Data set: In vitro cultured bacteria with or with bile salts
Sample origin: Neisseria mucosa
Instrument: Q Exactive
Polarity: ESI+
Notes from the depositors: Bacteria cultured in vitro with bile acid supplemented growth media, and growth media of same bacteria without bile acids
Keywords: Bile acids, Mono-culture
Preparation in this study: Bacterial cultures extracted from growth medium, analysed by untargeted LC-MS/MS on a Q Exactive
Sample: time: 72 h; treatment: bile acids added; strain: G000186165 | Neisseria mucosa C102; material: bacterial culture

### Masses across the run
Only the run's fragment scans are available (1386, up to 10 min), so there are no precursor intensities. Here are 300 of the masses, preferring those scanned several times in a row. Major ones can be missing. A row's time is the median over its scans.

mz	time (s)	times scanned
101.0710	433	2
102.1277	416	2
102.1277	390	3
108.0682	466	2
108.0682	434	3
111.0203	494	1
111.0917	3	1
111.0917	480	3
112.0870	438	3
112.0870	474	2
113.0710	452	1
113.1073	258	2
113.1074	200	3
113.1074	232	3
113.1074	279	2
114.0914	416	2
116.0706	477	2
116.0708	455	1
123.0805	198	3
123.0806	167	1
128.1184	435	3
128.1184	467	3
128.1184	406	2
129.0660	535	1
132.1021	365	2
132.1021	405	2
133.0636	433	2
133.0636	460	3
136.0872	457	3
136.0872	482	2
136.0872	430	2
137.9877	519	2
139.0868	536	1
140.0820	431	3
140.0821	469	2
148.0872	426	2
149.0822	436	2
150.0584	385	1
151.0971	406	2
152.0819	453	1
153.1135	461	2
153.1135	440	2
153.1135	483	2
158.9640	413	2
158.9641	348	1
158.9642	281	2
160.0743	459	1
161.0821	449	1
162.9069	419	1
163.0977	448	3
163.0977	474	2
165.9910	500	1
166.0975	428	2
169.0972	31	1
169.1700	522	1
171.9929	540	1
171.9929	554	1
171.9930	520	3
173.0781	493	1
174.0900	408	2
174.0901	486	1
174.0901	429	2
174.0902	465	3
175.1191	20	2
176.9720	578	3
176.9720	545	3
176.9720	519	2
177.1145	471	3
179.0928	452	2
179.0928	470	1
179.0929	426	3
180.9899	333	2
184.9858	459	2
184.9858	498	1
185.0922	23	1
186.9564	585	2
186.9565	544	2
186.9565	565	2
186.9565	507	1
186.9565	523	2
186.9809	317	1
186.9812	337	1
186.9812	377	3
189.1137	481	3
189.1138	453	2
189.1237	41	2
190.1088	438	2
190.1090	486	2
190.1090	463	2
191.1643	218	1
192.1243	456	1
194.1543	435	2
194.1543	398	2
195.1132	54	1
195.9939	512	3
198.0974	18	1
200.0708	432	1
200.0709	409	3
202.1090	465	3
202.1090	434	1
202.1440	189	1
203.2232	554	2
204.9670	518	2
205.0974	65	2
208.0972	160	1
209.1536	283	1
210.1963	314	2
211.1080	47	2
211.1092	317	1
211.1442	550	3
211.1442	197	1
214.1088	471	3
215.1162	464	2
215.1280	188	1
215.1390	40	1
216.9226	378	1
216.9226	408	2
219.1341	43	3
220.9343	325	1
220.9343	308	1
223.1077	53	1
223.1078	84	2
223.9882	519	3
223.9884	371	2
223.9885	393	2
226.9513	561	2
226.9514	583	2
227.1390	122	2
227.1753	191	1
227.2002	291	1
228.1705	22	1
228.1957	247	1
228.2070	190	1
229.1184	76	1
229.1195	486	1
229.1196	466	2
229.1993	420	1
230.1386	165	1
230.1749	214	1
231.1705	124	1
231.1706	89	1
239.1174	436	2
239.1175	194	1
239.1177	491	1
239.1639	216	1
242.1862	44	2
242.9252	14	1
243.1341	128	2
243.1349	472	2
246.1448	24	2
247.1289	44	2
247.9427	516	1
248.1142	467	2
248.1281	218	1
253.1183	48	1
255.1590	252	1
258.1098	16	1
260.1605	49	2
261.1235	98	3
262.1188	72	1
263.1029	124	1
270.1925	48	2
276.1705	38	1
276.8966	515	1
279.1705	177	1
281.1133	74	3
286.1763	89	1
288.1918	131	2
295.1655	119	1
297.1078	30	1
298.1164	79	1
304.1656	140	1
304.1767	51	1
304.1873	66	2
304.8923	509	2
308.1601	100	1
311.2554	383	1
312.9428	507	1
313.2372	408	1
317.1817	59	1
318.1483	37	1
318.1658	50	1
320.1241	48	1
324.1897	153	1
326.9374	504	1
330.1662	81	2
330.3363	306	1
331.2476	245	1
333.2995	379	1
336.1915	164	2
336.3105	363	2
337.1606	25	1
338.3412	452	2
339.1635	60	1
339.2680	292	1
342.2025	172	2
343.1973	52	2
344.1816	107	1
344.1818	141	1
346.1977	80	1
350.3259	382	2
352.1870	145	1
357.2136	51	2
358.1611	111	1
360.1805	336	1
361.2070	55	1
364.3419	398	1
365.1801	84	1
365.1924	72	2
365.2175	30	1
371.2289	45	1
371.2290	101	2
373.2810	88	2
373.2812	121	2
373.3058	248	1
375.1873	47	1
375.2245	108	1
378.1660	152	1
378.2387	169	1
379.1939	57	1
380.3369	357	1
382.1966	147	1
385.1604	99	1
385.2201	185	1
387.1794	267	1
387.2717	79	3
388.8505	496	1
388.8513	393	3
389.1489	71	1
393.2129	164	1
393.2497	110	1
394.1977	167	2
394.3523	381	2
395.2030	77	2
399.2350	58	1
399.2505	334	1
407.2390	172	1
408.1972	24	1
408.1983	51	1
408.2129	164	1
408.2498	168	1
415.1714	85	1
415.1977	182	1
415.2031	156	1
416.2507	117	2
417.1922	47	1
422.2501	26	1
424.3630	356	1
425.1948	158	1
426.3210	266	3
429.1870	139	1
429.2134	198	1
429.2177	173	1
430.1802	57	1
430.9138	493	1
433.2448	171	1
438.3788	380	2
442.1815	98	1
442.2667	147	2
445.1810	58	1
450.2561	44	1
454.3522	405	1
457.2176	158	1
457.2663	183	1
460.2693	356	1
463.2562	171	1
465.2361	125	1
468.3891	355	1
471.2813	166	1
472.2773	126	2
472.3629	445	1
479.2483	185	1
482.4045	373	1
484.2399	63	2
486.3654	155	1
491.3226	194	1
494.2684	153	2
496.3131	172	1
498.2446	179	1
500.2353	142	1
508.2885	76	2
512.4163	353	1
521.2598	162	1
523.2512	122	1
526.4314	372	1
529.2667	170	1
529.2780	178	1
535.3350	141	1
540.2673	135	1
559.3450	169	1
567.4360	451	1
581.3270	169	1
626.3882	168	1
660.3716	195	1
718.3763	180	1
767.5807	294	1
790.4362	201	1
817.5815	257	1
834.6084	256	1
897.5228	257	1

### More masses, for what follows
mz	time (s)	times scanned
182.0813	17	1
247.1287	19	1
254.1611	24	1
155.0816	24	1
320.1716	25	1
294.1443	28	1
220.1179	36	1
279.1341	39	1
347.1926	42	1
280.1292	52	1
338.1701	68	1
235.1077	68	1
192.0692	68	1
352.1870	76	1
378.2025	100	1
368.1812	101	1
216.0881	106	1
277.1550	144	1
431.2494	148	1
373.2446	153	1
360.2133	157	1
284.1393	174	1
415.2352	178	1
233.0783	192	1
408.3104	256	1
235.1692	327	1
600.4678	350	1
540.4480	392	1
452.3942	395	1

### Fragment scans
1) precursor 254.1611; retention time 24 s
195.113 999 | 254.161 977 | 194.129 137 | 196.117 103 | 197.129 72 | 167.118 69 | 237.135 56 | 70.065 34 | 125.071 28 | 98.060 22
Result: Tentatively Verpacamide A, NC(N)=NCCCC1NC(=O)C2CCCN2C1=O or a related isomer (C11H19N5O2, [M+H]+). (p = 0.60). Class: Carboxylic acids and derivatives.
Peaks: m/z 254.161 C11H20N5O2+ precursor | m/z 237.135 C11H17N4O2+ (NH3 lost) | m/z 197.129 C10H17N2O2+ (CH3N3 lost) | m/z 195.113 C10H15N2O2+ (CH5N3 lost) | m/z 194.129 C10H16N3O+ (CH4N2O lost) | m/z 167.118 C9H15N2O+ (C2H5N3O lost)

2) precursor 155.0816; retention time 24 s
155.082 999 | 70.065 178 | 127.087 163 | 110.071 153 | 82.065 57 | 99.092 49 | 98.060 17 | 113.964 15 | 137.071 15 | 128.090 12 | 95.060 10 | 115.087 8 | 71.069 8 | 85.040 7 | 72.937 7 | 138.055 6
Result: [M+H]+ of C7H10N2O2; probably Cyclo-prolylglycine, O=C1NCC(=O)N2CCCC12 or a near isomer. (p = 0.86). Class: Carboxylic acids and derivatives.
Peaks: m/z 155.082 C7H11N2O2+ precursor | m/z 137.071 C7H9N2O+ (H2O lost) | m/z 127.087 C6H11N2O+ (CO lost) | m/z 99.092 C5H11N2+ (C2O2 lost) | m/z 98.060 C5H8NO+ (C2H3NO lost) | m/z 95.060 C5H7N2+ (C2H4O2 lost) | m/z 85.040 C3H5N2O+ (C4H6O lost) | m/z 82.065 C5H8N+ (C2H3NO2 lost) | m/z 70.065 C4H8N+ (C3H3NO2 lost)

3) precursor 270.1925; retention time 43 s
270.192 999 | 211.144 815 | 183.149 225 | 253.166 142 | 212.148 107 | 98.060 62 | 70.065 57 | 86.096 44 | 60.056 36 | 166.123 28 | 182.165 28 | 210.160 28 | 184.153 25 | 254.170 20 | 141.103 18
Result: Tentatively cyclo(L-Leu-Arg), CC(C)CC1NC(=O)C(CCCNC(=N)N)NC1=O or a related isomer (C12H23N5O2, [M+H]+). (p = 0.51). Class: Carboxylic acids and derivatives.
Peaks: m/z 270.192 C12H24N5O2+ precursor | m/z 253.166 C12H21N4O2+ (NH3 lost) | m/z 211.144 C11H19N2O2+ (CH5N3 lost) | m/z 183.149 C10H19N2O+ (C2H5N3O lost) | m/z 98.060 C5H8NO+ | m/z 86.096 C5H12N+ | m/z 70.065 C4H8N+
Chance of each structure for C12H23N5O2 [M+H]+: 36% cyclo(L-Leu-Arg), CC(C)CC1NC(=O)C(CCCNC(=N)N)NC1=O | 8% CCC(C)C1NC(=O)C(CCCNC(=N)N)NC1=O (in silico) | 56% none of these

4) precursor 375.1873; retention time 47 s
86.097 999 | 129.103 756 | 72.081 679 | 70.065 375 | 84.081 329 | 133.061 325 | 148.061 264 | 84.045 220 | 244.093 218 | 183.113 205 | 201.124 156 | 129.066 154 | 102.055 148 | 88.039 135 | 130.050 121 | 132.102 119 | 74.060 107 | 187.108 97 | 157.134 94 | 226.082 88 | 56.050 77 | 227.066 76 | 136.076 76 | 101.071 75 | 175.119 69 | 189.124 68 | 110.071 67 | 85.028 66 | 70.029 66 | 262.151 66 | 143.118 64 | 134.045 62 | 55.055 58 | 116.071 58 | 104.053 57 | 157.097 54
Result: Tentatively Leu-Asp-Gln, CC(C)CC(N)C(=O)NC(CC(=O)O)C(=O)NC(CCC(N)=O)C(=O)O or a related isomer (C15H26N4O7, [M+H]+). (p = 0.52).
Peaks: m/z 244.093 C9H14N3O5+ | m/z 227.066 C9H11N2O5+ | m/z 226.082 C9H12N3O4+ | m/z 201.124 C9H17N2O3+ | m/z 189.124 C8H17N2O3+ | m/z 187.108 C8H15N2O3+ | m/z 183.113 C9H15N2O2+ | m/z 175.119 C6H15N4O2+ | m/z 157.134 C8H17N2O+ | m/z 157.097 C7H13N2O2+ | m/z 148.061 C5H10NO4+ | m/z 143.118 C7H15N2O+ | m/z 136.076 C8H10NO+ | m/z 134.045 C4H8NO4+ | m/z 133.061 C4H9N2O3+ | m/z 132.102 C6H14NO2+ | m/z 130.050 C5H8NO3+ | m/z 129.103 C6H13N2O+ | m/z 129.066 C5H9N2O2+ | m/z 116.071 C5H10NO2+ | m/z 110.071 C5H8N3+ | m/z 102.055 C4H8NO2+ | m/z 101.071 C4H9N2O+ | m/z 88.039 C3H6NO2+ | m/z 86.097 C5H12N+ | m/z 85.028 C4H5O2+ | m/z 84.081 C5H10N+ | m/z 84.045 C4H6NO+ | m/z 74.060 C3H8NO+ | m/z 72.081 C4H10N+ | m/z 70.065 C4H8N+ | m/z 70.029 C3H4NO+ | m/z 56.050 C3H6N+ | m/z 55.055 C4H7+

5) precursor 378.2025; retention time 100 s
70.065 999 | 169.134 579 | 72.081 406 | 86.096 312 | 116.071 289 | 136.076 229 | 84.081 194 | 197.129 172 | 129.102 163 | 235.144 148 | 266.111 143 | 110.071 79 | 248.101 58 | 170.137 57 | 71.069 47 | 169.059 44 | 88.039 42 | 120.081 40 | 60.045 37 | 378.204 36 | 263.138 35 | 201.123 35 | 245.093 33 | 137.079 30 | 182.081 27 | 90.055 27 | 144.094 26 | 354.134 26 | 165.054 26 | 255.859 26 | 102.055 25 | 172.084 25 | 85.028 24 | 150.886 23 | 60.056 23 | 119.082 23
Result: Tentatively Val-Tyr-Pro, CC(C)C(N)C(=O)NC(Cc1ccc(O)cc1)C(=O)N1CCCC1C(=O)O or a related isomer (C19H27N3O5, [M+H]+). (p = 0.52). Class: Carboxylic acids and derivatives.
Peaks: m/z 378.204 C19H28N3O5+ precursor | m/z 235.144 C13H19N2O2+ | m/z 197.129 C10H17N2O2+ | m/z 169.134 C9H17N2O+ | m/z 136.076 C8H10NO+ | m/z 129.102 C6H13N2O+ | m/z 116.071 C5H10NO2+ | m/z 110.071 C5H8N3+ | m/z 88.039 C3H6NO2+ | m/z 86.096 C5H12N+ | m/z 84.081 C5H10N+ | m/z 72.081 C4H10N+ | m/z 70.065 C4H8N+
Chance of each structure for C19H27N3O5 [M+H]+: 25% Val-Tyr-Pro, CC(C)C(N)C(=O)NC(Cc1ccc(O)cc1)C(=O)N1CCCC1C(=O)O | 21% Tyr-Val-Pro, CC(C)C(NC(=O)C(N)Cc1ccc(O)cc1)C(=O)N1CCCC1C(=O)O | 54% none of these

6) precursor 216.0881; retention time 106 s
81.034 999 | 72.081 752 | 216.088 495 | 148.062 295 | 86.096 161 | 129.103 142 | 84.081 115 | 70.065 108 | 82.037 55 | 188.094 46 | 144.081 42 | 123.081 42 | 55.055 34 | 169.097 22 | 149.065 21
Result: [M+H]+ of C10H9N5O; best candidate, uncertain: kinetin, c1coc(CNc2[nH]cnc3ncnc2-3)c1. (p = 0.64). Class: Imidazopyrimidines.
Peaks: m/z 216.088 C10H10N5O+ precursor | m/z 188.094 C9H10N5+ (CO lost) | m/z 148.062 C6H6N5+ (C4H4O lost) | m/z 81.034 C5H5O+
Chance of each structure for C10H9N5O [M+H]+: 64% kinetin, c1coc(CNc2[nH]cnc3ncnc2-3)c1 | 6% N-(furan-2-ylmethyl)-6,9-dihydropurin-8-imine, C1=NCC2=NC(=NCc3ccco3)NC2=N1 | 30% none of these

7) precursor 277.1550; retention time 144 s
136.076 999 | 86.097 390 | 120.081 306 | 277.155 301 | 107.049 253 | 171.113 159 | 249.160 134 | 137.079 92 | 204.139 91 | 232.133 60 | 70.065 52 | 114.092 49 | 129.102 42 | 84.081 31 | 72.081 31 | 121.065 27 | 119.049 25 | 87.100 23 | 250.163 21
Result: Formula C15H20N2O3, ion [M+H]+. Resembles Cyclo(Tyr-Leu) (CC(C)CC1NC(=O)C(Cc2ccc(O)cc2)NC1=O) but not peak for peak; possibly an isomer. Belongs to Carboxylic acids and derivatives.
Peaks: m/z 277.155 C15H21N2O3+ precursor | m/z 249.160 C14H21N2O2+ (CO lost) | m/z 232.133 C14H18NO2+ (CH3NO lost) | m/z 204.139 C13H18NO+ (C2H3NO2 lost) | m/z 171.113 C8H15N2O2+ | m/z 136.076 C8H10NO+ | m/z 121.065 C8H9O+ | m/z 119.049 C8H7O+ | m/z 114.092 C6H12NO+ | m/z 107.049 C7H7O+ | m/z 86.097 C5H12N+ | m/z 84.081 C5H10N+

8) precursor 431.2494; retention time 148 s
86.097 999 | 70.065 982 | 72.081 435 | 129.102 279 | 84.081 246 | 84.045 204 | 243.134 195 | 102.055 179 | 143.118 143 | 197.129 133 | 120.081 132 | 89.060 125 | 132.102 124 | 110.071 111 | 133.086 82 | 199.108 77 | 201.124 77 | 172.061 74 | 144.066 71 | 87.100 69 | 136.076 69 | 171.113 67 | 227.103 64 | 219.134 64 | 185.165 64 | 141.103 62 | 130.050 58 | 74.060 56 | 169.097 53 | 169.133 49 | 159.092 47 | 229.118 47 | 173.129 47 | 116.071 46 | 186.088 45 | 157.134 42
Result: Tentatively CCC(C)C(N)C(=O)NC(C)C(=O)NC(C(=O)NC(CCC(=O)O)C(=O)O)C(C)C or a related isomer (C19H34N4O7, [M+H]+). (p = 0.51).
Peaks: m/z 243.134 C11H19N2O4+ | m/z 229.118 C10H17N2O4+ | m/z 227.103 C10H15N2O4+ | m/z 219.134 C9H19N2O4+ | m/z 201.124 C9H17N2O3+ | m/z 199.108 C9H15N2O3+ | m/z 197.129 C10H17N2O2+ | m/z 186.088 C7H12N3O3+ | m/z 185.165 C10H21N2O+ | m/z 173.129 C8H17N2O2+ | m/z 172.061 C7H10NO4+ | m/z 171.113 C8H15N2O2+ | m/z 169.133 C9H17N2O+ | m/z 169.097 C8H13N2O2+ | m/z 159.092 C10H11N2+ | m/z 157.134 C8H17N2O+ | m/z 144.066 C6H10NO3+ | m/z 143.118 C7H15N2O+ | m/z 141.103 C7H13N2O+ | m/z 136.076 C8H10NO+ | m/z 133.086 C6H13O3+ | m/z 132.102 C6H14NO2+ | m/z 130.050 C5H8NO3+ | m/z 129.102 C6H13N2O+ | m/z 120.081 C8H10N+ | m/z 116.071 C5H10NO2+ | m/z 110.071 C5H8N3+ | m/z 102.055 C4H8NO2+ | m/z 89.060 C4H9O2+ | m/z 86.097 C5H12N+ | m/z 84.081 C5H10N+ | m/z 84.045 C4H6NO+ | m/z 74.060 C3H8NO+ | m/z 72.081 C4H10N+ | m/z 70.065 C4H8N+

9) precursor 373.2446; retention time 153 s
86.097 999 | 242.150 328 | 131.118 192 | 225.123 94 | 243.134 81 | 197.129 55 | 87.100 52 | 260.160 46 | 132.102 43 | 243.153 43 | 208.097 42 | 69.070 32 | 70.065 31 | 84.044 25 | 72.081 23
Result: Tentatively Gln-Leu-Ile, CCC(C)C(NC(=O)C(CC(C)C)NC(=O)C(N)CCC(N)=O)C(=O)O or a related isomer (C17H32N4O5, [M+H]+). (p = 0.51).
Peaks: m/z 260.160 C11H22N3O4+ | m/z 243.134 C11H19N2O4+ | m/z 242.150 C11H20N3O3+ | m/z 225.123 C11H17N2O3+ | m/z 197.129 C10H17N2O2+ | m/z 132.102 C6H14NO2+ | m/z 131.118 C6H15N2O+ | m/z 86.097 C5H12N+

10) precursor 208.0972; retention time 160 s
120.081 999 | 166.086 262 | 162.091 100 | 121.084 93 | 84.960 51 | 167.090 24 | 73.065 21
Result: Neutral formula C11H13NO3 ([M+H]+); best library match N-acetylphenylalanine, SMILES CC(=O)NC(Cc1ccccc1)C(=O)O. Stereochemistry is not determined. Class: Organic acids and derivatives / Carboxylic acids and derivatives.
Peaks: m/z 166.086 C9H12NO2+ (C2H2O lost) | m/z 162.091 C10H12NO+ (CH2O2 lost) | m/z 120.081 C8H10N+ phenylalanine immonium

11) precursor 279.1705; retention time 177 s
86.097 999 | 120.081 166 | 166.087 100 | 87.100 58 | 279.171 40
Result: Tentatively H-Leu-Phe-OH, CC(C)CC(N)C(=O)NC(Cc1ccccc1)C(=O)O or a related isomer (C15H22N2O3, [M+H]+). (p = 0.52). Class: Carboxylic acids and derivatives.
Peaks: m/z 279.171 C15H23N2O3+ precursor | m/z 166.087 C9H12NO2+ | m/z 120.081 C8H10N+ | m/z 86.097 C5H12N+

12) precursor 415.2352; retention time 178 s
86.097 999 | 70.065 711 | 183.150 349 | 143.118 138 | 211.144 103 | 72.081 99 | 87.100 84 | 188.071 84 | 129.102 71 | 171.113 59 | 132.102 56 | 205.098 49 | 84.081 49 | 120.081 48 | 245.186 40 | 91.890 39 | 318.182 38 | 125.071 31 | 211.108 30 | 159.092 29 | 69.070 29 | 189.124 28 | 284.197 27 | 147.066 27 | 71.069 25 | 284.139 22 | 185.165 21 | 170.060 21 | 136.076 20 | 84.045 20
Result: Tentatively CCC(C)C(NC(=O)C1CCCN1)C(=O)NC(Cc1c[nH]c2ccccc12)C(=O)O or a related isomer (C22H30N4O4, [M+H]+). (p = 0.50).
Peaks: m/z 211.144 C11H19N2O2+ | m/z 205.098 C11H13N2O2+ | m/z 188.071 C11H10NO2+ | m/z 183.150 C10H19N2O+ | m/z 171.113 C8H15N2O2+ | m/z 143.118 C7H15N2O+ | m/z 132.102 C6H14NO2+ | m/z 129.102 C6H13N2O+ | m/z 120.081 C8H10N+ | m/z 86.097 C5H12N+ | m/z 84.081 C5H10N+ | m/z 72.081 C4H10N+ | m/z 70.065 C4H8N+
Chance of each structure for C22H30N4O4 [M+H]+: 11% CCC(C)C(NC(=O)C1CCCN1)C(=O)NC(Cc1c[nH]c2ccccc12)C(=O)O | 89% none of these

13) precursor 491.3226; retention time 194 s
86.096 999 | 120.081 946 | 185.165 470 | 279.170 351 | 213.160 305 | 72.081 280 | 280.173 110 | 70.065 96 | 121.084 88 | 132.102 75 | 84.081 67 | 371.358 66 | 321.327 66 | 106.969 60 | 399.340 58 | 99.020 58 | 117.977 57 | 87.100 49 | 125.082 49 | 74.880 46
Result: Tentatively CC(C)CC(N)C(=O)NC(CC(C)C)C(=O)NC(C(=O)NC(Cc1ccccc1)C(=O)O)C(C)C or a related isomer (C26H42N4O5, [M+H]+). (p = 0.53). Class: Polypeptides.
Peaks: m/z 279.170 C15H23N2O3+ | m/z 213.160 C11H21N2O2+ | m/z 185.165 C10H21N2O+ | m/z 132.102 C6H14NO2+ | m/z 125.082 C5H9N4+ | m/z 120.081 C8H10N+ | m/z 117.977 C2NO5+ | m/z 99.020 C3H3N2O2+ | m/z 86.096 C5H12N+ | m/z 84.081 C5H10N+ | m/z 72.081 C4H10N+ | m/z 70.065 C4H8N+

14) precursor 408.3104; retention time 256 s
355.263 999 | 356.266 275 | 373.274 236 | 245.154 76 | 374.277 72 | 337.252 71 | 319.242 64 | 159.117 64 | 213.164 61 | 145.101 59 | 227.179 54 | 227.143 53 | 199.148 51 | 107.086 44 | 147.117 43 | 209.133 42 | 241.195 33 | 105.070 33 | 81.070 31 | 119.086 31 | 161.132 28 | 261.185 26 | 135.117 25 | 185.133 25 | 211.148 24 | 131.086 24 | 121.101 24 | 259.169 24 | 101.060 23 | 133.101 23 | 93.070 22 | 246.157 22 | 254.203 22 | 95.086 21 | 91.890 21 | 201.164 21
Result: Tentatively 7alpha-hydroxy-3-oxo-5beta-cholan-24-oate, CC(CCC(=O)O)C1CCC2C3C(O)CC4CC(=O)CCC4(C)C3CCC12C or a related isomer (C24H38O4, [M+NH4]+). (p = 0.68). Class: Steroids and steroid derivatives.
Peaks: m/z 373.274 C24H37O3+ (H2O + NH3 lost) | m/z 355.263 C24H35O2+ (2 H2O + NH3 lost) | m/z 337.252 C24H33O+ | m/z 319.242 C24H31+ | m/z 213.164 C16H21+ | m/z 209.133 C16H17+ | m/z 199.148 C15H19+ | m/z 159.117 C12H15+ | m/z 147.117 C11H15+ | m/z 145.101 C11H13+ | m/z 107.086 C8H11+

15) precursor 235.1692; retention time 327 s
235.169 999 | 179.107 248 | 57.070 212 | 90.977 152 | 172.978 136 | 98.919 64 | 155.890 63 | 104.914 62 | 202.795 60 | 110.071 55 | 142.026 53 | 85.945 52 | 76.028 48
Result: Likely 3,5-Ditert-butyl-4-hydroxybenzaldehyde, CC(C)(C)c1cc(C=O)cc(C(C)(C)C)c1O (C15H22O2, [M+H]+).

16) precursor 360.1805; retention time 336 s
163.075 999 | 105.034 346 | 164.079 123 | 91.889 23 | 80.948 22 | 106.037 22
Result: [M+NH4]+ of C20H22O5; best candidate, uncertain: Di(propylene glycol) dibenzoate, CC(COCC(C)OC(=O)c1ccccc1)OC(=O)c1ccccc1. (p = 0.63). Class: Benzene and substituted derivatives.
Peaks: m/z 163.075 C10H11O2+ | m/z 105.034 C7H5O+
Chance of each structure for C20H22O5 [M+NH4]+: 63% Di(propylene glycol) dibenzoate, CC(COCC(C)OC(=O)c1ccccc1)OC(=O)c1ccccc1 | 14% 2-(2-benzoyloxypropoxy)propyl benzoate, CC(COC(=O)c1ccccc1)OCC(C)OC(=O)c1ccccc1 | 6% 2-(1-benzoyloxypropan-2-yloxy)propyl benzoate, CC(COC(=O)c1ccccc1)OC(C)COC(=O)c1ccccc1 | 4% 3-(3-benzoyloxypropoxy)propyl benzoate, O=C(OCCCOCCCOC(=O)c1ccccc1)c1ccccc1 | 13% none of these

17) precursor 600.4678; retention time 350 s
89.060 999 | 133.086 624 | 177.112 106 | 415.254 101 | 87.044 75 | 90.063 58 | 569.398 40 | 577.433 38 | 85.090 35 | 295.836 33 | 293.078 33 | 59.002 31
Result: [M+NH4]+ of C30H62O10; probably Polidocanol, CCCCCCCCCCCCOCCOCCOCCOCCOCCOCCOCCOCCOCCO or a near isomer. (p = 0.85). Class: Organooxygen compounds.
Peaks: m/z 415.254 C18H39O10+ | m/z 177.112 C8H17O4+ | m/z 133.086 C6H13O3+ | m/z 89.060 C4H9O2+ | m/z 87.044 C4H7O2+

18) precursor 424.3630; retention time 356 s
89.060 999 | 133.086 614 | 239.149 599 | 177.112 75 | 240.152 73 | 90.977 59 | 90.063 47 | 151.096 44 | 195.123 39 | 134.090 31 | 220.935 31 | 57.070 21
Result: [M+NH4]+ of C22H46O6; probably Laureth-5, CCCCCCCCCCCCOCCOCCOCCOCCOCCO or a near isomer. (p = 0.78). Class: Organooxygen compounds.
Peaks: m/z 239.149 C10H23O6+ | m/z 151.096 C6H15O4+
Chance of each structure for C22H46O6 [M+NH4]+: 49% Laureth-5, CCCCCCCCCCCCOCCOCCOCCOCCOCCO | 17% CCCCCCCCCCC(C)OCCOCCOCCOCCOCCO | 9% CCCCCCCCCC(CC)OCCOCCOCCOCCOCCO | 4% CCCCCCCC(CCCC)OCCOCCOCCOCCOCCO | 21% none of these

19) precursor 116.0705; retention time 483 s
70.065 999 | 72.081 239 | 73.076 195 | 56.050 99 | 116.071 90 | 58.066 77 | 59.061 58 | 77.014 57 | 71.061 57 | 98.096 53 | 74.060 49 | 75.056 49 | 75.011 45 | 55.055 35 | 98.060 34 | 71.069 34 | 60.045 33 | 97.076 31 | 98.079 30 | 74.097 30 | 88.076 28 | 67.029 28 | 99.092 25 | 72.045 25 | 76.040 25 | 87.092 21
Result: Likely Proline, O=C(O)C1CCCN1 (C5H9NO2, [M+H]+). (p = 0.71).
Peaks: m/z 116.071 C5H10NO2+ precursor | m/z 74.060 C3H8NO+ (C2H2O lost) | m/z 72.081 C4H10N+ (CO2 lost) | m/z 70.065 C4H8N+ pyrrolinium (proline/pyrrolidine immonium) | m/z 58.066 C3H8N+ (C2H2O2 lost) | m/z 56.050 C3H6N+ (C2H4O2 lost)
Chance of each structure for C5H9NO2 [M+H]+: 71% Proline, O=C(O)C1CCCN1 | 5% 2-(prop-1-enylamino)acetic acid, CC=CNCC(=O)O | 24% none of these

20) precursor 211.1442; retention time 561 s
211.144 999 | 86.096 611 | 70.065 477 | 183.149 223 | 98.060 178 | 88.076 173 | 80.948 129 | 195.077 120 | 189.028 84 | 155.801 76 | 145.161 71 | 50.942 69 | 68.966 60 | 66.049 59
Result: Tentatively Cyclo(proline-leucine), CC(C)CC1NC(=O)C2CCCN2C1=O or a related isomer (C11H18N2O2, [M+H]+). (p = 0.63). Class: Carboxylic acids and derivatives.
Peaks: m/z 211.144 C11H19N2O2+ precursor | m/z 183.149 C10H19N2O+ (CO lost) | m/z 98.060 C5H8NO+ | m/z 88.076 C4H10NO+ | m/z 86.096 C5H12N+ | m/z 70.065 C4H8N+

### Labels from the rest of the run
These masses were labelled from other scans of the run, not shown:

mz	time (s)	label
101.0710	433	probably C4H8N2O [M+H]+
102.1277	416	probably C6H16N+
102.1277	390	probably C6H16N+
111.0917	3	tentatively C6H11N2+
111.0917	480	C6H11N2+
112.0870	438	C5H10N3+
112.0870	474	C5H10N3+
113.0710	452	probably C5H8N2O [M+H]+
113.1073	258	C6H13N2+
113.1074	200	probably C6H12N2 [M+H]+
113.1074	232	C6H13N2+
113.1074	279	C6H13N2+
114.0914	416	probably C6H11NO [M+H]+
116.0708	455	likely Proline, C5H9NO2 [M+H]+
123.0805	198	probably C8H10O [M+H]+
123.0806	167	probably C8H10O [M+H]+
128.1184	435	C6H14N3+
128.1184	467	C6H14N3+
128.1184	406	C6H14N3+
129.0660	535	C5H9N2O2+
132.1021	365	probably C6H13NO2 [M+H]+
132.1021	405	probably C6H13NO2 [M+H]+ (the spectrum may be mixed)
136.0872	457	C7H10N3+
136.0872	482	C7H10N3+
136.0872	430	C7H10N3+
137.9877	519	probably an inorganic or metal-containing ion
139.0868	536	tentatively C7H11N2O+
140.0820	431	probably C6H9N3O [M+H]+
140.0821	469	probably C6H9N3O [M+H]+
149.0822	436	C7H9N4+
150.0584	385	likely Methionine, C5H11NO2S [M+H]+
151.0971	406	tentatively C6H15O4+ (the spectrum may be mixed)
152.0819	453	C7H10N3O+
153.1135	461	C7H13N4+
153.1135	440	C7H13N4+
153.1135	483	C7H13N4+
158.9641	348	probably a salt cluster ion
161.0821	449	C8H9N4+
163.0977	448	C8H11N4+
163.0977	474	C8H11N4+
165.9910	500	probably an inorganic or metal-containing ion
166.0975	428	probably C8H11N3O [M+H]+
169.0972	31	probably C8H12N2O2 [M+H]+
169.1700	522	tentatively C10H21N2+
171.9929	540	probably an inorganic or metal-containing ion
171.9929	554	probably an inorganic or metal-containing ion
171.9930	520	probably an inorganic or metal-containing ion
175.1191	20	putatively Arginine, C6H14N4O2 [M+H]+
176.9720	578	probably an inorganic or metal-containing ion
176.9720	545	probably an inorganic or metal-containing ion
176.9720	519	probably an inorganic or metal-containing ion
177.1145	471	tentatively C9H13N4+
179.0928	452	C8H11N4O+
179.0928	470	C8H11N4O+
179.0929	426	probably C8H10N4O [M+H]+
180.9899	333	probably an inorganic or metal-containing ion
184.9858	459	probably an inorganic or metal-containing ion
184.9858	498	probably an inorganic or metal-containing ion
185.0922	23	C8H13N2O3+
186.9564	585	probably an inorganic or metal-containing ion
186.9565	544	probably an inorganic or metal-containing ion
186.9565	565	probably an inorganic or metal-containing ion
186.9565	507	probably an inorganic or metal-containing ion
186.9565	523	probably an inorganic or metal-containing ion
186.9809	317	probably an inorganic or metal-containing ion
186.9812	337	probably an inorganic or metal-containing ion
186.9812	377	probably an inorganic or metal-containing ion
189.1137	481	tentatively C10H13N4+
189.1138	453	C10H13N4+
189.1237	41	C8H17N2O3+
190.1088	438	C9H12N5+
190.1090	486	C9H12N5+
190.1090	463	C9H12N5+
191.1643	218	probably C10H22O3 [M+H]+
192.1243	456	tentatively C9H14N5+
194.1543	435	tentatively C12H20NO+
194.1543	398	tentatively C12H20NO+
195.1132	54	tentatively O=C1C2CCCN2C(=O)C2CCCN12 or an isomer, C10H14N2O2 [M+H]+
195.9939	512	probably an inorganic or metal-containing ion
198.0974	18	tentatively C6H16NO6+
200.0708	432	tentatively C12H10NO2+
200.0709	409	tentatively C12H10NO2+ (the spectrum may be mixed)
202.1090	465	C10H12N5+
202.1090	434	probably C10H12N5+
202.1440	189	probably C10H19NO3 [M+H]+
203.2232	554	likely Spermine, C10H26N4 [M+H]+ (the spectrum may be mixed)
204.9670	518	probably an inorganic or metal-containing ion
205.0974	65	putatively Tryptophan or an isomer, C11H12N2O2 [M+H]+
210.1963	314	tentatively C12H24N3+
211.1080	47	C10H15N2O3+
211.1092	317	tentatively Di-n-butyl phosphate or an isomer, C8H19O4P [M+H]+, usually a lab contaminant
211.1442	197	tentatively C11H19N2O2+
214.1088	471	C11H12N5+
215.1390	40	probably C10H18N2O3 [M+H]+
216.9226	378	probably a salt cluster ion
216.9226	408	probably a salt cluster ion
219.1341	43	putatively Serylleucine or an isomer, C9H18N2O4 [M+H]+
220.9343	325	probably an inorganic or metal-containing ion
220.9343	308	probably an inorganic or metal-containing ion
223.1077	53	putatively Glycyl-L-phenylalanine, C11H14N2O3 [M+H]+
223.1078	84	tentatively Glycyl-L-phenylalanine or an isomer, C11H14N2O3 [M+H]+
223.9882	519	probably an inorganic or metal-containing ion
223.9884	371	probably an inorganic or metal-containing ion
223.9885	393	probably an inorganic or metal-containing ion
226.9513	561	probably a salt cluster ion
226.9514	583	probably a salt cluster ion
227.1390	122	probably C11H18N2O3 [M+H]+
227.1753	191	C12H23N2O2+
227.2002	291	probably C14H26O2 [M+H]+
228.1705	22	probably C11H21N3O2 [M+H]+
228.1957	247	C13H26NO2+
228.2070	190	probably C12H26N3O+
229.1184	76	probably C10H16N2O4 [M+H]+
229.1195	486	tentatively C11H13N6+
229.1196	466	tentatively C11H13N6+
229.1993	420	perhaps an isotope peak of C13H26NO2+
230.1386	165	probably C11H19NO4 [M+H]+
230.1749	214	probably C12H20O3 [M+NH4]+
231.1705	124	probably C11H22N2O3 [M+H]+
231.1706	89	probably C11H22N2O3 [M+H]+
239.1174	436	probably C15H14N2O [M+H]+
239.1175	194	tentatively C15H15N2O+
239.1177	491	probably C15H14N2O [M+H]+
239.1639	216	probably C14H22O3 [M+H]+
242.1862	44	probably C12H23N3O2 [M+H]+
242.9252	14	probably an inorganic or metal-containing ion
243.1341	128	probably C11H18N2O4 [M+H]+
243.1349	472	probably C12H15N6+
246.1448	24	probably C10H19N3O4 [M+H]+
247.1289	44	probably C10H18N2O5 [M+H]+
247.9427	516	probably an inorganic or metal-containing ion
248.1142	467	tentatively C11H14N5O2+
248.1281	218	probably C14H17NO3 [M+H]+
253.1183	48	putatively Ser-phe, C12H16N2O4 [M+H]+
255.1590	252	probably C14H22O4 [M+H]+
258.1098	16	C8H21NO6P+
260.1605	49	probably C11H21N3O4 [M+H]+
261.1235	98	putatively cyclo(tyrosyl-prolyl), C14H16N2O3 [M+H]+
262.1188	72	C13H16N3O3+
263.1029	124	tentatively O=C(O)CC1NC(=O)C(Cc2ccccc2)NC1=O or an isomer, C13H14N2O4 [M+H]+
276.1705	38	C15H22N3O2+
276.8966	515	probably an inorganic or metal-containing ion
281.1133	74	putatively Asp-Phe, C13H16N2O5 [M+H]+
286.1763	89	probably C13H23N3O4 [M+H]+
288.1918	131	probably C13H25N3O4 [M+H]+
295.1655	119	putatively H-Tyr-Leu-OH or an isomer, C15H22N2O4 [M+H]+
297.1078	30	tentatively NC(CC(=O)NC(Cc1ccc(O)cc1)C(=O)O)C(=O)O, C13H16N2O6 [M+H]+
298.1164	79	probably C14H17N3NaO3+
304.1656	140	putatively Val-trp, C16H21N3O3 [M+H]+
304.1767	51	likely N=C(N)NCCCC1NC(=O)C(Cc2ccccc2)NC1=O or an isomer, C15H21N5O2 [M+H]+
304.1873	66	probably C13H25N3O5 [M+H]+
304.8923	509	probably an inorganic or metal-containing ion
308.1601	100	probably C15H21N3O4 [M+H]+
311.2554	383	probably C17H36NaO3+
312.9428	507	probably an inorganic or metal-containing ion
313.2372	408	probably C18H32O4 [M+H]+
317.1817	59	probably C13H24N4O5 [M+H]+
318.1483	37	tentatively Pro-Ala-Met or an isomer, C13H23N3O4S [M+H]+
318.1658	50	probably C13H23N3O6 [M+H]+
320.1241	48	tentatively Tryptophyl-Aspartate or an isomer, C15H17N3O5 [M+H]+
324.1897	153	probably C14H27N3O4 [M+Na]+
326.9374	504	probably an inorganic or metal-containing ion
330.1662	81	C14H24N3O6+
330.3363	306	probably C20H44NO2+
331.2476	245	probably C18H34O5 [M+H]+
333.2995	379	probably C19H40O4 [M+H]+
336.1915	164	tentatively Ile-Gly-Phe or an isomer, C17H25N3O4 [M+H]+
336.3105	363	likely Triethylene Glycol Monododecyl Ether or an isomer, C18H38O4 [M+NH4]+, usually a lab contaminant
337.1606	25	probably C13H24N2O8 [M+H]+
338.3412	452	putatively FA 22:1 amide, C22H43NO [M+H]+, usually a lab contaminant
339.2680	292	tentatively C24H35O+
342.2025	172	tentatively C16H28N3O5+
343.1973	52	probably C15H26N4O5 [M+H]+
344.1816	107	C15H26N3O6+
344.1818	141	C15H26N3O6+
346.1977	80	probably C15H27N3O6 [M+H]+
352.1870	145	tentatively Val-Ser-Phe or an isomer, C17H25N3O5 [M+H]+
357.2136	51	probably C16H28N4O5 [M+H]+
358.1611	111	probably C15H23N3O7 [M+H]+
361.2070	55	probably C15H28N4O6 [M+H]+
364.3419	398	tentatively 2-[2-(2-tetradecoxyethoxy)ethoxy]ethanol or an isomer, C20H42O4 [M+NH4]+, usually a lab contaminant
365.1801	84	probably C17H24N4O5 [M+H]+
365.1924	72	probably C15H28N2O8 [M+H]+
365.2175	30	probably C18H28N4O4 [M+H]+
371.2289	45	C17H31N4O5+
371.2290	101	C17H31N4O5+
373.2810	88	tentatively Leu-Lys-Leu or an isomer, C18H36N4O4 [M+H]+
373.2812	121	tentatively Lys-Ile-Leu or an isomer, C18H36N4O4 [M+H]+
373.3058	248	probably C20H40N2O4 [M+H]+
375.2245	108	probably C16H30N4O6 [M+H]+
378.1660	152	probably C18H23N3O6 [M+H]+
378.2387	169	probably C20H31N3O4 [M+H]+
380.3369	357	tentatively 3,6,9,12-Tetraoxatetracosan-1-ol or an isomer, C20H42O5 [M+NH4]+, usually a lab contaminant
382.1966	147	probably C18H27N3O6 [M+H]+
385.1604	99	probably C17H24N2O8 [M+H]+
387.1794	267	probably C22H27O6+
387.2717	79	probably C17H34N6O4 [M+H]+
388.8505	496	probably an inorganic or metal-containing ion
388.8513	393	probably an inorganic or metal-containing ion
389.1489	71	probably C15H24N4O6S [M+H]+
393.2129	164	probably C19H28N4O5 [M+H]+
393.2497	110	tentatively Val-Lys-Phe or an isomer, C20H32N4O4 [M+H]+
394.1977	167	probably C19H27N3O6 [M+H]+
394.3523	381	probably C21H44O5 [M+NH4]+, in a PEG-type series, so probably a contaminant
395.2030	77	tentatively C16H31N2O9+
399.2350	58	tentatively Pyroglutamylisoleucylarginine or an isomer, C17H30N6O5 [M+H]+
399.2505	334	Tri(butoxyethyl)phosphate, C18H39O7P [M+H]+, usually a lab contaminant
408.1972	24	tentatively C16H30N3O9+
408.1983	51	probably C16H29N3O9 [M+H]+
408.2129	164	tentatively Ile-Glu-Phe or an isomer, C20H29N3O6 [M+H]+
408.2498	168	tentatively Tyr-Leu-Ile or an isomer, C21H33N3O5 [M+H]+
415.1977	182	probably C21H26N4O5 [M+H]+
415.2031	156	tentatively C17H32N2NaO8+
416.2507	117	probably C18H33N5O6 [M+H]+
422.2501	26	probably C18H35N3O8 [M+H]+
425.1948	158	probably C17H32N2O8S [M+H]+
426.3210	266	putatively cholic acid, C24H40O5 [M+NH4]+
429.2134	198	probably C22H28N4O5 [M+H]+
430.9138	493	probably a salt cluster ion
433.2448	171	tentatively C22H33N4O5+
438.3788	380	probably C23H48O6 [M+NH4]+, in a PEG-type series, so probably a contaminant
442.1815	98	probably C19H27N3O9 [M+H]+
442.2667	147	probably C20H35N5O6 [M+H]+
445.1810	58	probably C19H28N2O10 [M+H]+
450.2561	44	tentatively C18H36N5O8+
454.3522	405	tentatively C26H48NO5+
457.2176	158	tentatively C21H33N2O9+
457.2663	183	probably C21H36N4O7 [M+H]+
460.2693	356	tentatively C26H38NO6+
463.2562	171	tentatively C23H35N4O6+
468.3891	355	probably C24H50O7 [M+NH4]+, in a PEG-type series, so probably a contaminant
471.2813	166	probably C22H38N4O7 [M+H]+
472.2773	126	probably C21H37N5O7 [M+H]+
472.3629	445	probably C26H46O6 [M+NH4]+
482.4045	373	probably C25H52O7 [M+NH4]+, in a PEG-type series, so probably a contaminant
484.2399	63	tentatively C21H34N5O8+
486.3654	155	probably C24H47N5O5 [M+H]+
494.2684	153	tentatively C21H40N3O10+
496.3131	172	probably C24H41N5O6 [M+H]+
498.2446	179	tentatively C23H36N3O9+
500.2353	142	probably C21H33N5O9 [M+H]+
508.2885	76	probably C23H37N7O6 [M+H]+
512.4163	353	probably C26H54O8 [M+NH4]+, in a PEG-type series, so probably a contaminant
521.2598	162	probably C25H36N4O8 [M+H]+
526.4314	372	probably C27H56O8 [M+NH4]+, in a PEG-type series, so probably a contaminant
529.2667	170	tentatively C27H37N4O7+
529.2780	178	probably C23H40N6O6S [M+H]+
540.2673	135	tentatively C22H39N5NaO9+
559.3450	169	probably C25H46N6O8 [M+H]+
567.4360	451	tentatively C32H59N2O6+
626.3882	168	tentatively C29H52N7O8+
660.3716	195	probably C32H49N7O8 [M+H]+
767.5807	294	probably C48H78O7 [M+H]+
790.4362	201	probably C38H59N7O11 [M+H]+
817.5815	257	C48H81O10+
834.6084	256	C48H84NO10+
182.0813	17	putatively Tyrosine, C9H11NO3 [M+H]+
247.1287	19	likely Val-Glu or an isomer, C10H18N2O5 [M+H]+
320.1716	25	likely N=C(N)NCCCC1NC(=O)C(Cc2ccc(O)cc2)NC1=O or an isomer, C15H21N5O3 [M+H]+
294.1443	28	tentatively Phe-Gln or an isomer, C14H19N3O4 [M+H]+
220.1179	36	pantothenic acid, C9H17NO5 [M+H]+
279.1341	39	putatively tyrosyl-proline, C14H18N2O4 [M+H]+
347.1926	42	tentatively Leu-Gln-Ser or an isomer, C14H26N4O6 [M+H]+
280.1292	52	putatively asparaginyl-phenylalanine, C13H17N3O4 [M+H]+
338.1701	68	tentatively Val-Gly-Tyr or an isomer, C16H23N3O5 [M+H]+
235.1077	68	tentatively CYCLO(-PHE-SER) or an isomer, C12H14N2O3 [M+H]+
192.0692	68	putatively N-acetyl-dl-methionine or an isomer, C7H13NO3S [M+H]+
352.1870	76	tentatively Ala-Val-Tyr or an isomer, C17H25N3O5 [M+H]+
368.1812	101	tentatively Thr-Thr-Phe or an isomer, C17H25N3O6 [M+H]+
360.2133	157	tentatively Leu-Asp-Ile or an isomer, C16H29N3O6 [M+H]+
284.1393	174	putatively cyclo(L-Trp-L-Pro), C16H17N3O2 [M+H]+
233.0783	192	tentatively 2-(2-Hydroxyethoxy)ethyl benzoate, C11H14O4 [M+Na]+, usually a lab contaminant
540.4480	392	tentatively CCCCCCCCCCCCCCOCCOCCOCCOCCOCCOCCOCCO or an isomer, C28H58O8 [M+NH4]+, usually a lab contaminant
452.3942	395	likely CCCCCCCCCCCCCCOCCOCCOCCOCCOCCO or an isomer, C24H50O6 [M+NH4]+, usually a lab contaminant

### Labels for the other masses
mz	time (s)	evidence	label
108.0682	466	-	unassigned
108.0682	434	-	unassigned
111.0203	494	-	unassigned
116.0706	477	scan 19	likely Proline, C5H9NO2 [M+H]+
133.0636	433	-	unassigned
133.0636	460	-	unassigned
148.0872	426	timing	probably [M+H-H2O]+ of the molecule that gives 166.0975 (C8H11N3O)
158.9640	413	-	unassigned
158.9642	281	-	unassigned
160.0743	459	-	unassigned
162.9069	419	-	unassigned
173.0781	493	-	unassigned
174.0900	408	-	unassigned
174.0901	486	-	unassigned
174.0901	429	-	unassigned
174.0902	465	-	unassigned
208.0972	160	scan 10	putatively N-acetylphenylalanine, C11H13NO3 [M+H]+
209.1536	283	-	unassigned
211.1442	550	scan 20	tentatively Cyclo(proline-leucine) or an isomer, C11H18N2O2 [M+H]+
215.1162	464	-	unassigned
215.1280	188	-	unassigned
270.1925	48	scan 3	tentatively cyclo(L-Leu-Arg) or an isomer, C12H23N5O2 [M+H]+
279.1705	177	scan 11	tentatively H-Leu-Phe-OH or an isomer, C15H22N2O3 [M+H]+
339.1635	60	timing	probably [M+Na]+ of the molecule that gives 317.1817 (C13H24N4O5)
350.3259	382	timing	probably [M+NH4]+ of the molecule that gives 333.2995 (C19H40O4)
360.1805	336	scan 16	tentatively Di(propylene glycol) dibenzoate, C20H22O5 [M+NH4]+, usually a lab contaminant
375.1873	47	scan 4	tentatively Leu-Asp-Gln or an isomer, C15H26N4O7 [M+H]+
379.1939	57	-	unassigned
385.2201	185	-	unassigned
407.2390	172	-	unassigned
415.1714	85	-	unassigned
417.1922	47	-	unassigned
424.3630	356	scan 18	likely Laureth-5 or an isomer, C22H46O6 [M+NH4]+, usually a lab contaminant
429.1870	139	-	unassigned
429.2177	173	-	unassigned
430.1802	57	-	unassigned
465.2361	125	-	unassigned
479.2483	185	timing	probably [M+Na]+ of the molecule that gives 457.2663 (C21H36N4O7)
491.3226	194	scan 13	tentatively CC(C)CC(N)C(=O)NC(CC(C)C)C(=O)NC(C(=O)NC(Cc1ccccc1)C(=O)O)C(C)C or an isomer, C26H42N4O5 [M+H]+
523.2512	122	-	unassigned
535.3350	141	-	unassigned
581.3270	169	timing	probably [M+Na]+ of the molecule that gives 559.3450 (C25H46N6O8)
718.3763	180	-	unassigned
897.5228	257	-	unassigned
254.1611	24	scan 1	tentatively Verpacamide A or an isomer, C11H19N5O2 [M+H]+
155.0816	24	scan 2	likely Cyclo-prolylglycine or an isomer, C7H10N2O2 [M+H]+
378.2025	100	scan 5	tentatively Val-Tyr-Pro or an isomer, C19H27N3O5 [M+H]+
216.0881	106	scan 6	tentatively kinetin, C10H9N5O [M+H]+
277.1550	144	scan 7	tentatively Cyclo(Tyr-Leu) or an isomer, C15H20N2O3 [M+H]+
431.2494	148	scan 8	tentatively CCC(C)C(N)C(=O)NC(C)C(=O)NC(C(=O)NC(CCC(=O)O)C(=O)O)C(C)C or an isomer, C19H34N4O7 [M+H]+
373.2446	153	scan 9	tentatively Gln-Leu-Ile or an isomer, C17H32N4O5 [M+H]+
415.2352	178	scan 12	tentatively CCC(C)C(NC(=O)C1CCCN1)C(=O)NC(Cc1c[nH]c2ccccc12)C(=O)O or an isomer, C22H30N4O4 [M+H]+
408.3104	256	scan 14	tentatively 7alpha-hydroxy-3-oxo-5beta-cholan-24-oate or an isomer, C24H38O4 [M+NH4]+
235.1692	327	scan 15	likely 3,5-Ditert-butyl-4-hydroxybenzaldehyde, C15H22O2 [M+H]+, usually a lab contaminant
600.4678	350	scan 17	likely Polidocanol or an isomer, C30H62O10 [M+NH4]+, usually a lab contaminant

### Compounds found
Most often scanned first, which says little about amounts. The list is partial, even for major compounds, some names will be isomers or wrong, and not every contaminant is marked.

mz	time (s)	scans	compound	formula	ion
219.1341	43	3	putatively Serylleucine or an isomer	C9H18N2O4	[M+H]+
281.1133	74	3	putatively Asp-Phe	C13H16N2O5	[M+H]+
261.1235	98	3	putatively cyclo(tyrosyl-prolyl)	C14H16N2O3	[M+H]+
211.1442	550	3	tentatively Cyclo(proline-leucine) or an isomer	C11H18N2O2	[M+H]+
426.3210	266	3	putatively cholic acid	C24H40O5	[M+NH4]+
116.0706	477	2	likely Proline	C5H9NO2	[M+H]+
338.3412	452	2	putatively FA 22:1 amide, usually a lab contaminant	C22H43NO	[M+H]+
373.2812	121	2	tentatively Lys-Ile-Leu or an isomer	C18H36N4O4	[M+H]+
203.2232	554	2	likely Spermine (the spectrum may be mixed)	C10H26N4	[M+H]+
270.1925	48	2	tentatively cyclo(L-Leu-Arg) or an isomer	C12H23N5O2	[M+H]+
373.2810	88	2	tentatively Leu-Lys-Leu or an isomer	C18H36N4O4	[M+H]+
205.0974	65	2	putatively Tryptophan or an isomer	C11H12N2O2	[M+H]+
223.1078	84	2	tentatively Glycyl-L-phenylalanine or an isomer	C11H14N2O3	[M+H]+
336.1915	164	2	tentatively Ile-Gly-Phe or an isomer	C17H25N3O4	[M+H]+
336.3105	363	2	likely Triethylene Glycol Monododecyl Ether or an isomer, usually a lab contaminant	C18H38O4	[M+NH4]+
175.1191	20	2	putatively Arginine	C6H14N4O2	[M+H]+
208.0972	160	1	putatively N-acetylphenylalanine	C11H13NO3	[M+H]+
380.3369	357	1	tentatively 3,6,9,12-Tetraoxatetracosan-1-ol or an isomer, usually a lab contaminant	C20H42O5	[M+NH4]+
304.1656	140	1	putatively Val-trp	C16H21N3O3	[M+H]+
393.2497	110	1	tentatively Val-Lys-Phe or an isomer	C20H32N4O4	[M+H]+
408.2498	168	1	tentatively Tyr-Leu-Ile or an isomer	C21H33N3O5	[M+H]+
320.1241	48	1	tentatively Tryptophyl-Aspartate or an isomer	C15H17N3O5	[M+H]+
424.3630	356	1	likely Laureth-5 or an isomer, usually a lab contaminant	C22H46O6	[M+NH4]+
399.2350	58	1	tentatively Pyroglutamylisoleucylarginine or an isomer	C17H30N6O5	[M+H]+
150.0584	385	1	likely Methionine	C5H11NO2S	[M+H]+
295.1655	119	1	putatively H-Tyr-Leu-OH or an isomer	C15H22N2O4	[M+H]+
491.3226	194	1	tentatively CC(C)CC(N)C(=O)NC(CC(C)C)C(=O)NC(C(=O)NC(Cc1ccccc1)C(=O)O)C(C)C or an isomer	C26H42N4O5	[M+H]+
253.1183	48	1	putatively Ser-phe	C12H16N2O4	[M+H]+
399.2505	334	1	Tri(butoxyethyl)phosphate, usually a lab contaminant	C18H39O7P	[M+H]+
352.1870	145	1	tentatively Val-Ser-Phe or an isomer	C17H25N3O5	[M+H]+
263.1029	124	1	tentatively O=C(O)CC1NC(=O)C(Cc2ccccc2)NC1=O or an isomer	C13H14N2O4	[M+H]+
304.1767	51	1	likely N=C(N)NCCCC1NC(=O)C(Cc2ccccc2)NC1=O or an isomer	C15H21N5O2	[M+H]+
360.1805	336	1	tentatively Di(propylene glycol) dibenzoate, usually a lab contaminant	C20H22O5	[M+NH4]+
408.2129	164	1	tentatively Ile-Glu-Phe or an isomer	C20H29N3O6	[M+H]+
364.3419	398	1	tentatively 2-[2-(2-tetradecoxyethoxy)ethoxy]ethanol or an isomer, usually a lab contaminant	C20H42O4	[M+NH4]+
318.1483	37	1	tentatively Pro-Ala-Met or an isomer	C13H23N3O4S	[M+H]+
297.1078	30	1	tentatively NC(CC(=O)NC(Cc1ccc(O)cc1)C(=O)O)C(=O)O	C13H16N2O6	[M+H]+
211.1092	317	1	tentatively Di-n-butyl phosphate or an isomer, usually a lab contaminant	C8H19O4P	[M+H]+
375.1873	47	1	tentatively Leu-Asp-Gln or an isomer	C15H26N4O7	[M+H]+
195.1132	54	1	tentatively O=C1C2CCCN2C(=O)C2CCCN12 or an isomer	C10H14N2O2	[M+H]+
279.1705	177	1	tentatively H-Leu-Phe-OH or an isomer	C15H22N2O3	[M+H]+
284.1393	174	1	putatively cyclo(L-Trp-L-Pro)	C16H17N3O2	[M+H]+
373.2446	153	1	tentatively Gln-Leu-Ile or an isomer	C17H32N4O5	[M+H]+
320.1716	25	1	likely N=C(N)NCCCC1NC(=O)C(Cc2ccc(O)cc2)NC1=O or an isomer	C15H21N5O3	[M+H]+
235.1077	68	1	tentatively CYCLO(-PHE-SER) or an isomer	C12H14N2O3	[M+H]+
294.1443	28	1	tentatively Phe-Gln or an isomer	C14H19N3O4	[M+H]+
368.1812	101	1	tentatively Thr-Thr-Phe or an isomer	C17H25N3O6	[M+H]+
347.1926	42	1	tentatively Leu-Gln-Ser or an isomer	C14H26N4O6	[M+H]+
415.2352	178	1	tentatively CCC(C)C(NC(=O)C1CCCN1)C(=O)NC(Cc1c[nH]c2ccccc12)C(=O)O or an isomer	C22H30N4O4	[M+H]+
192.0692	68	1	putatively N-acetyl-dl-methionine or an isomer	C7H13NO3S	[M+H]+
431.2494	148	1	tentatively CCC(C)C(N)C(=O)NC(C)C(=O)NC(C(=O)NC(CCC(=O)O)C(=O)O)C(C)C or an isomer	C19H34N4O7	[M+H]+
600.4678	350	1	likely Polidocanol or an isomer, usually a lab contaminant	C30H62O10	[M+NH4]+
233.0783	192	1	tentatively 2-(2-Hydroxyethoxy)ethyl benzoate, usually a lab contaminant	C11H14O4	[M+Na]+
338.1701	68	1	tentatively Val-Gly-Tyr or an isomer	C16H23N3O5	[M+H]+
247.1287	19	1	likely Val-Glu or an isomer	C10H18N2O5	[M+H]+
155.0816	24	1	likely Cyclo-prolylglycine or an isomer	C7H10N2O2	[M+H]+
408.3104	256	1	tentatively 7alpha-hydroxy-3-oxo-5beta-cholan-24-oate or an isomer	C24H38O4	[M+NH4]+
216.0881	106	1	tentatively kinetin	C10H9N5O	[M+H]+
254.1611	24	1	tentatively Verpacamide A or an isomer	C11H19N5O2	[M+H]+
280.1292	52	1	putatively asparaginyl-phenylalanine	C13H17N3O4	[M+H]+
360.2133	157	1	tentatively Leu-Asp-Ile or an isomer	C16H29N3O6	[M+H]+
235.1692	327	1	likely 3,5-Ditert-butyl-4-hydroxybenzaldehyde, usually a lab contaminant	C15H22O2	[M+H]+
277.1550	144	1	tentatively Cyclo(Tyr-Leu) or an isomer	C15H20N2O3	[M+H]+
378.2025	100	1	tentatively Val-Tyr-Pro or an isomer	C19H27N3O5	[M+H]+
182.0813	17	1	putatively Tyrosine	C9H11NO3	[M+H]+
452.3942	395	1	likely CCCCCCCCCCCCCCOCCOCCOCCOCCOCCO or an isomer, usually a lab contaminant	C24H50O6	[M+NH4]+
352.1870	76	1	tentatively Ala-Val-Tyr or an isomer	C17H25N3O5	[M+H]+
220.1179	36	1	pantothenic acid	C9H17NO5	[M+H]+
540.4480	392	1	tentatively CCCCCCCCCCCCCCOCCOCCOCCOCCOCCOCCOCCO or an isomer, usually a lab contaminant	C28H58O8	[M+NH4]+
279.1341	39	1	putatively tyrosyl-proline	C14H18N2O4	[M+H]+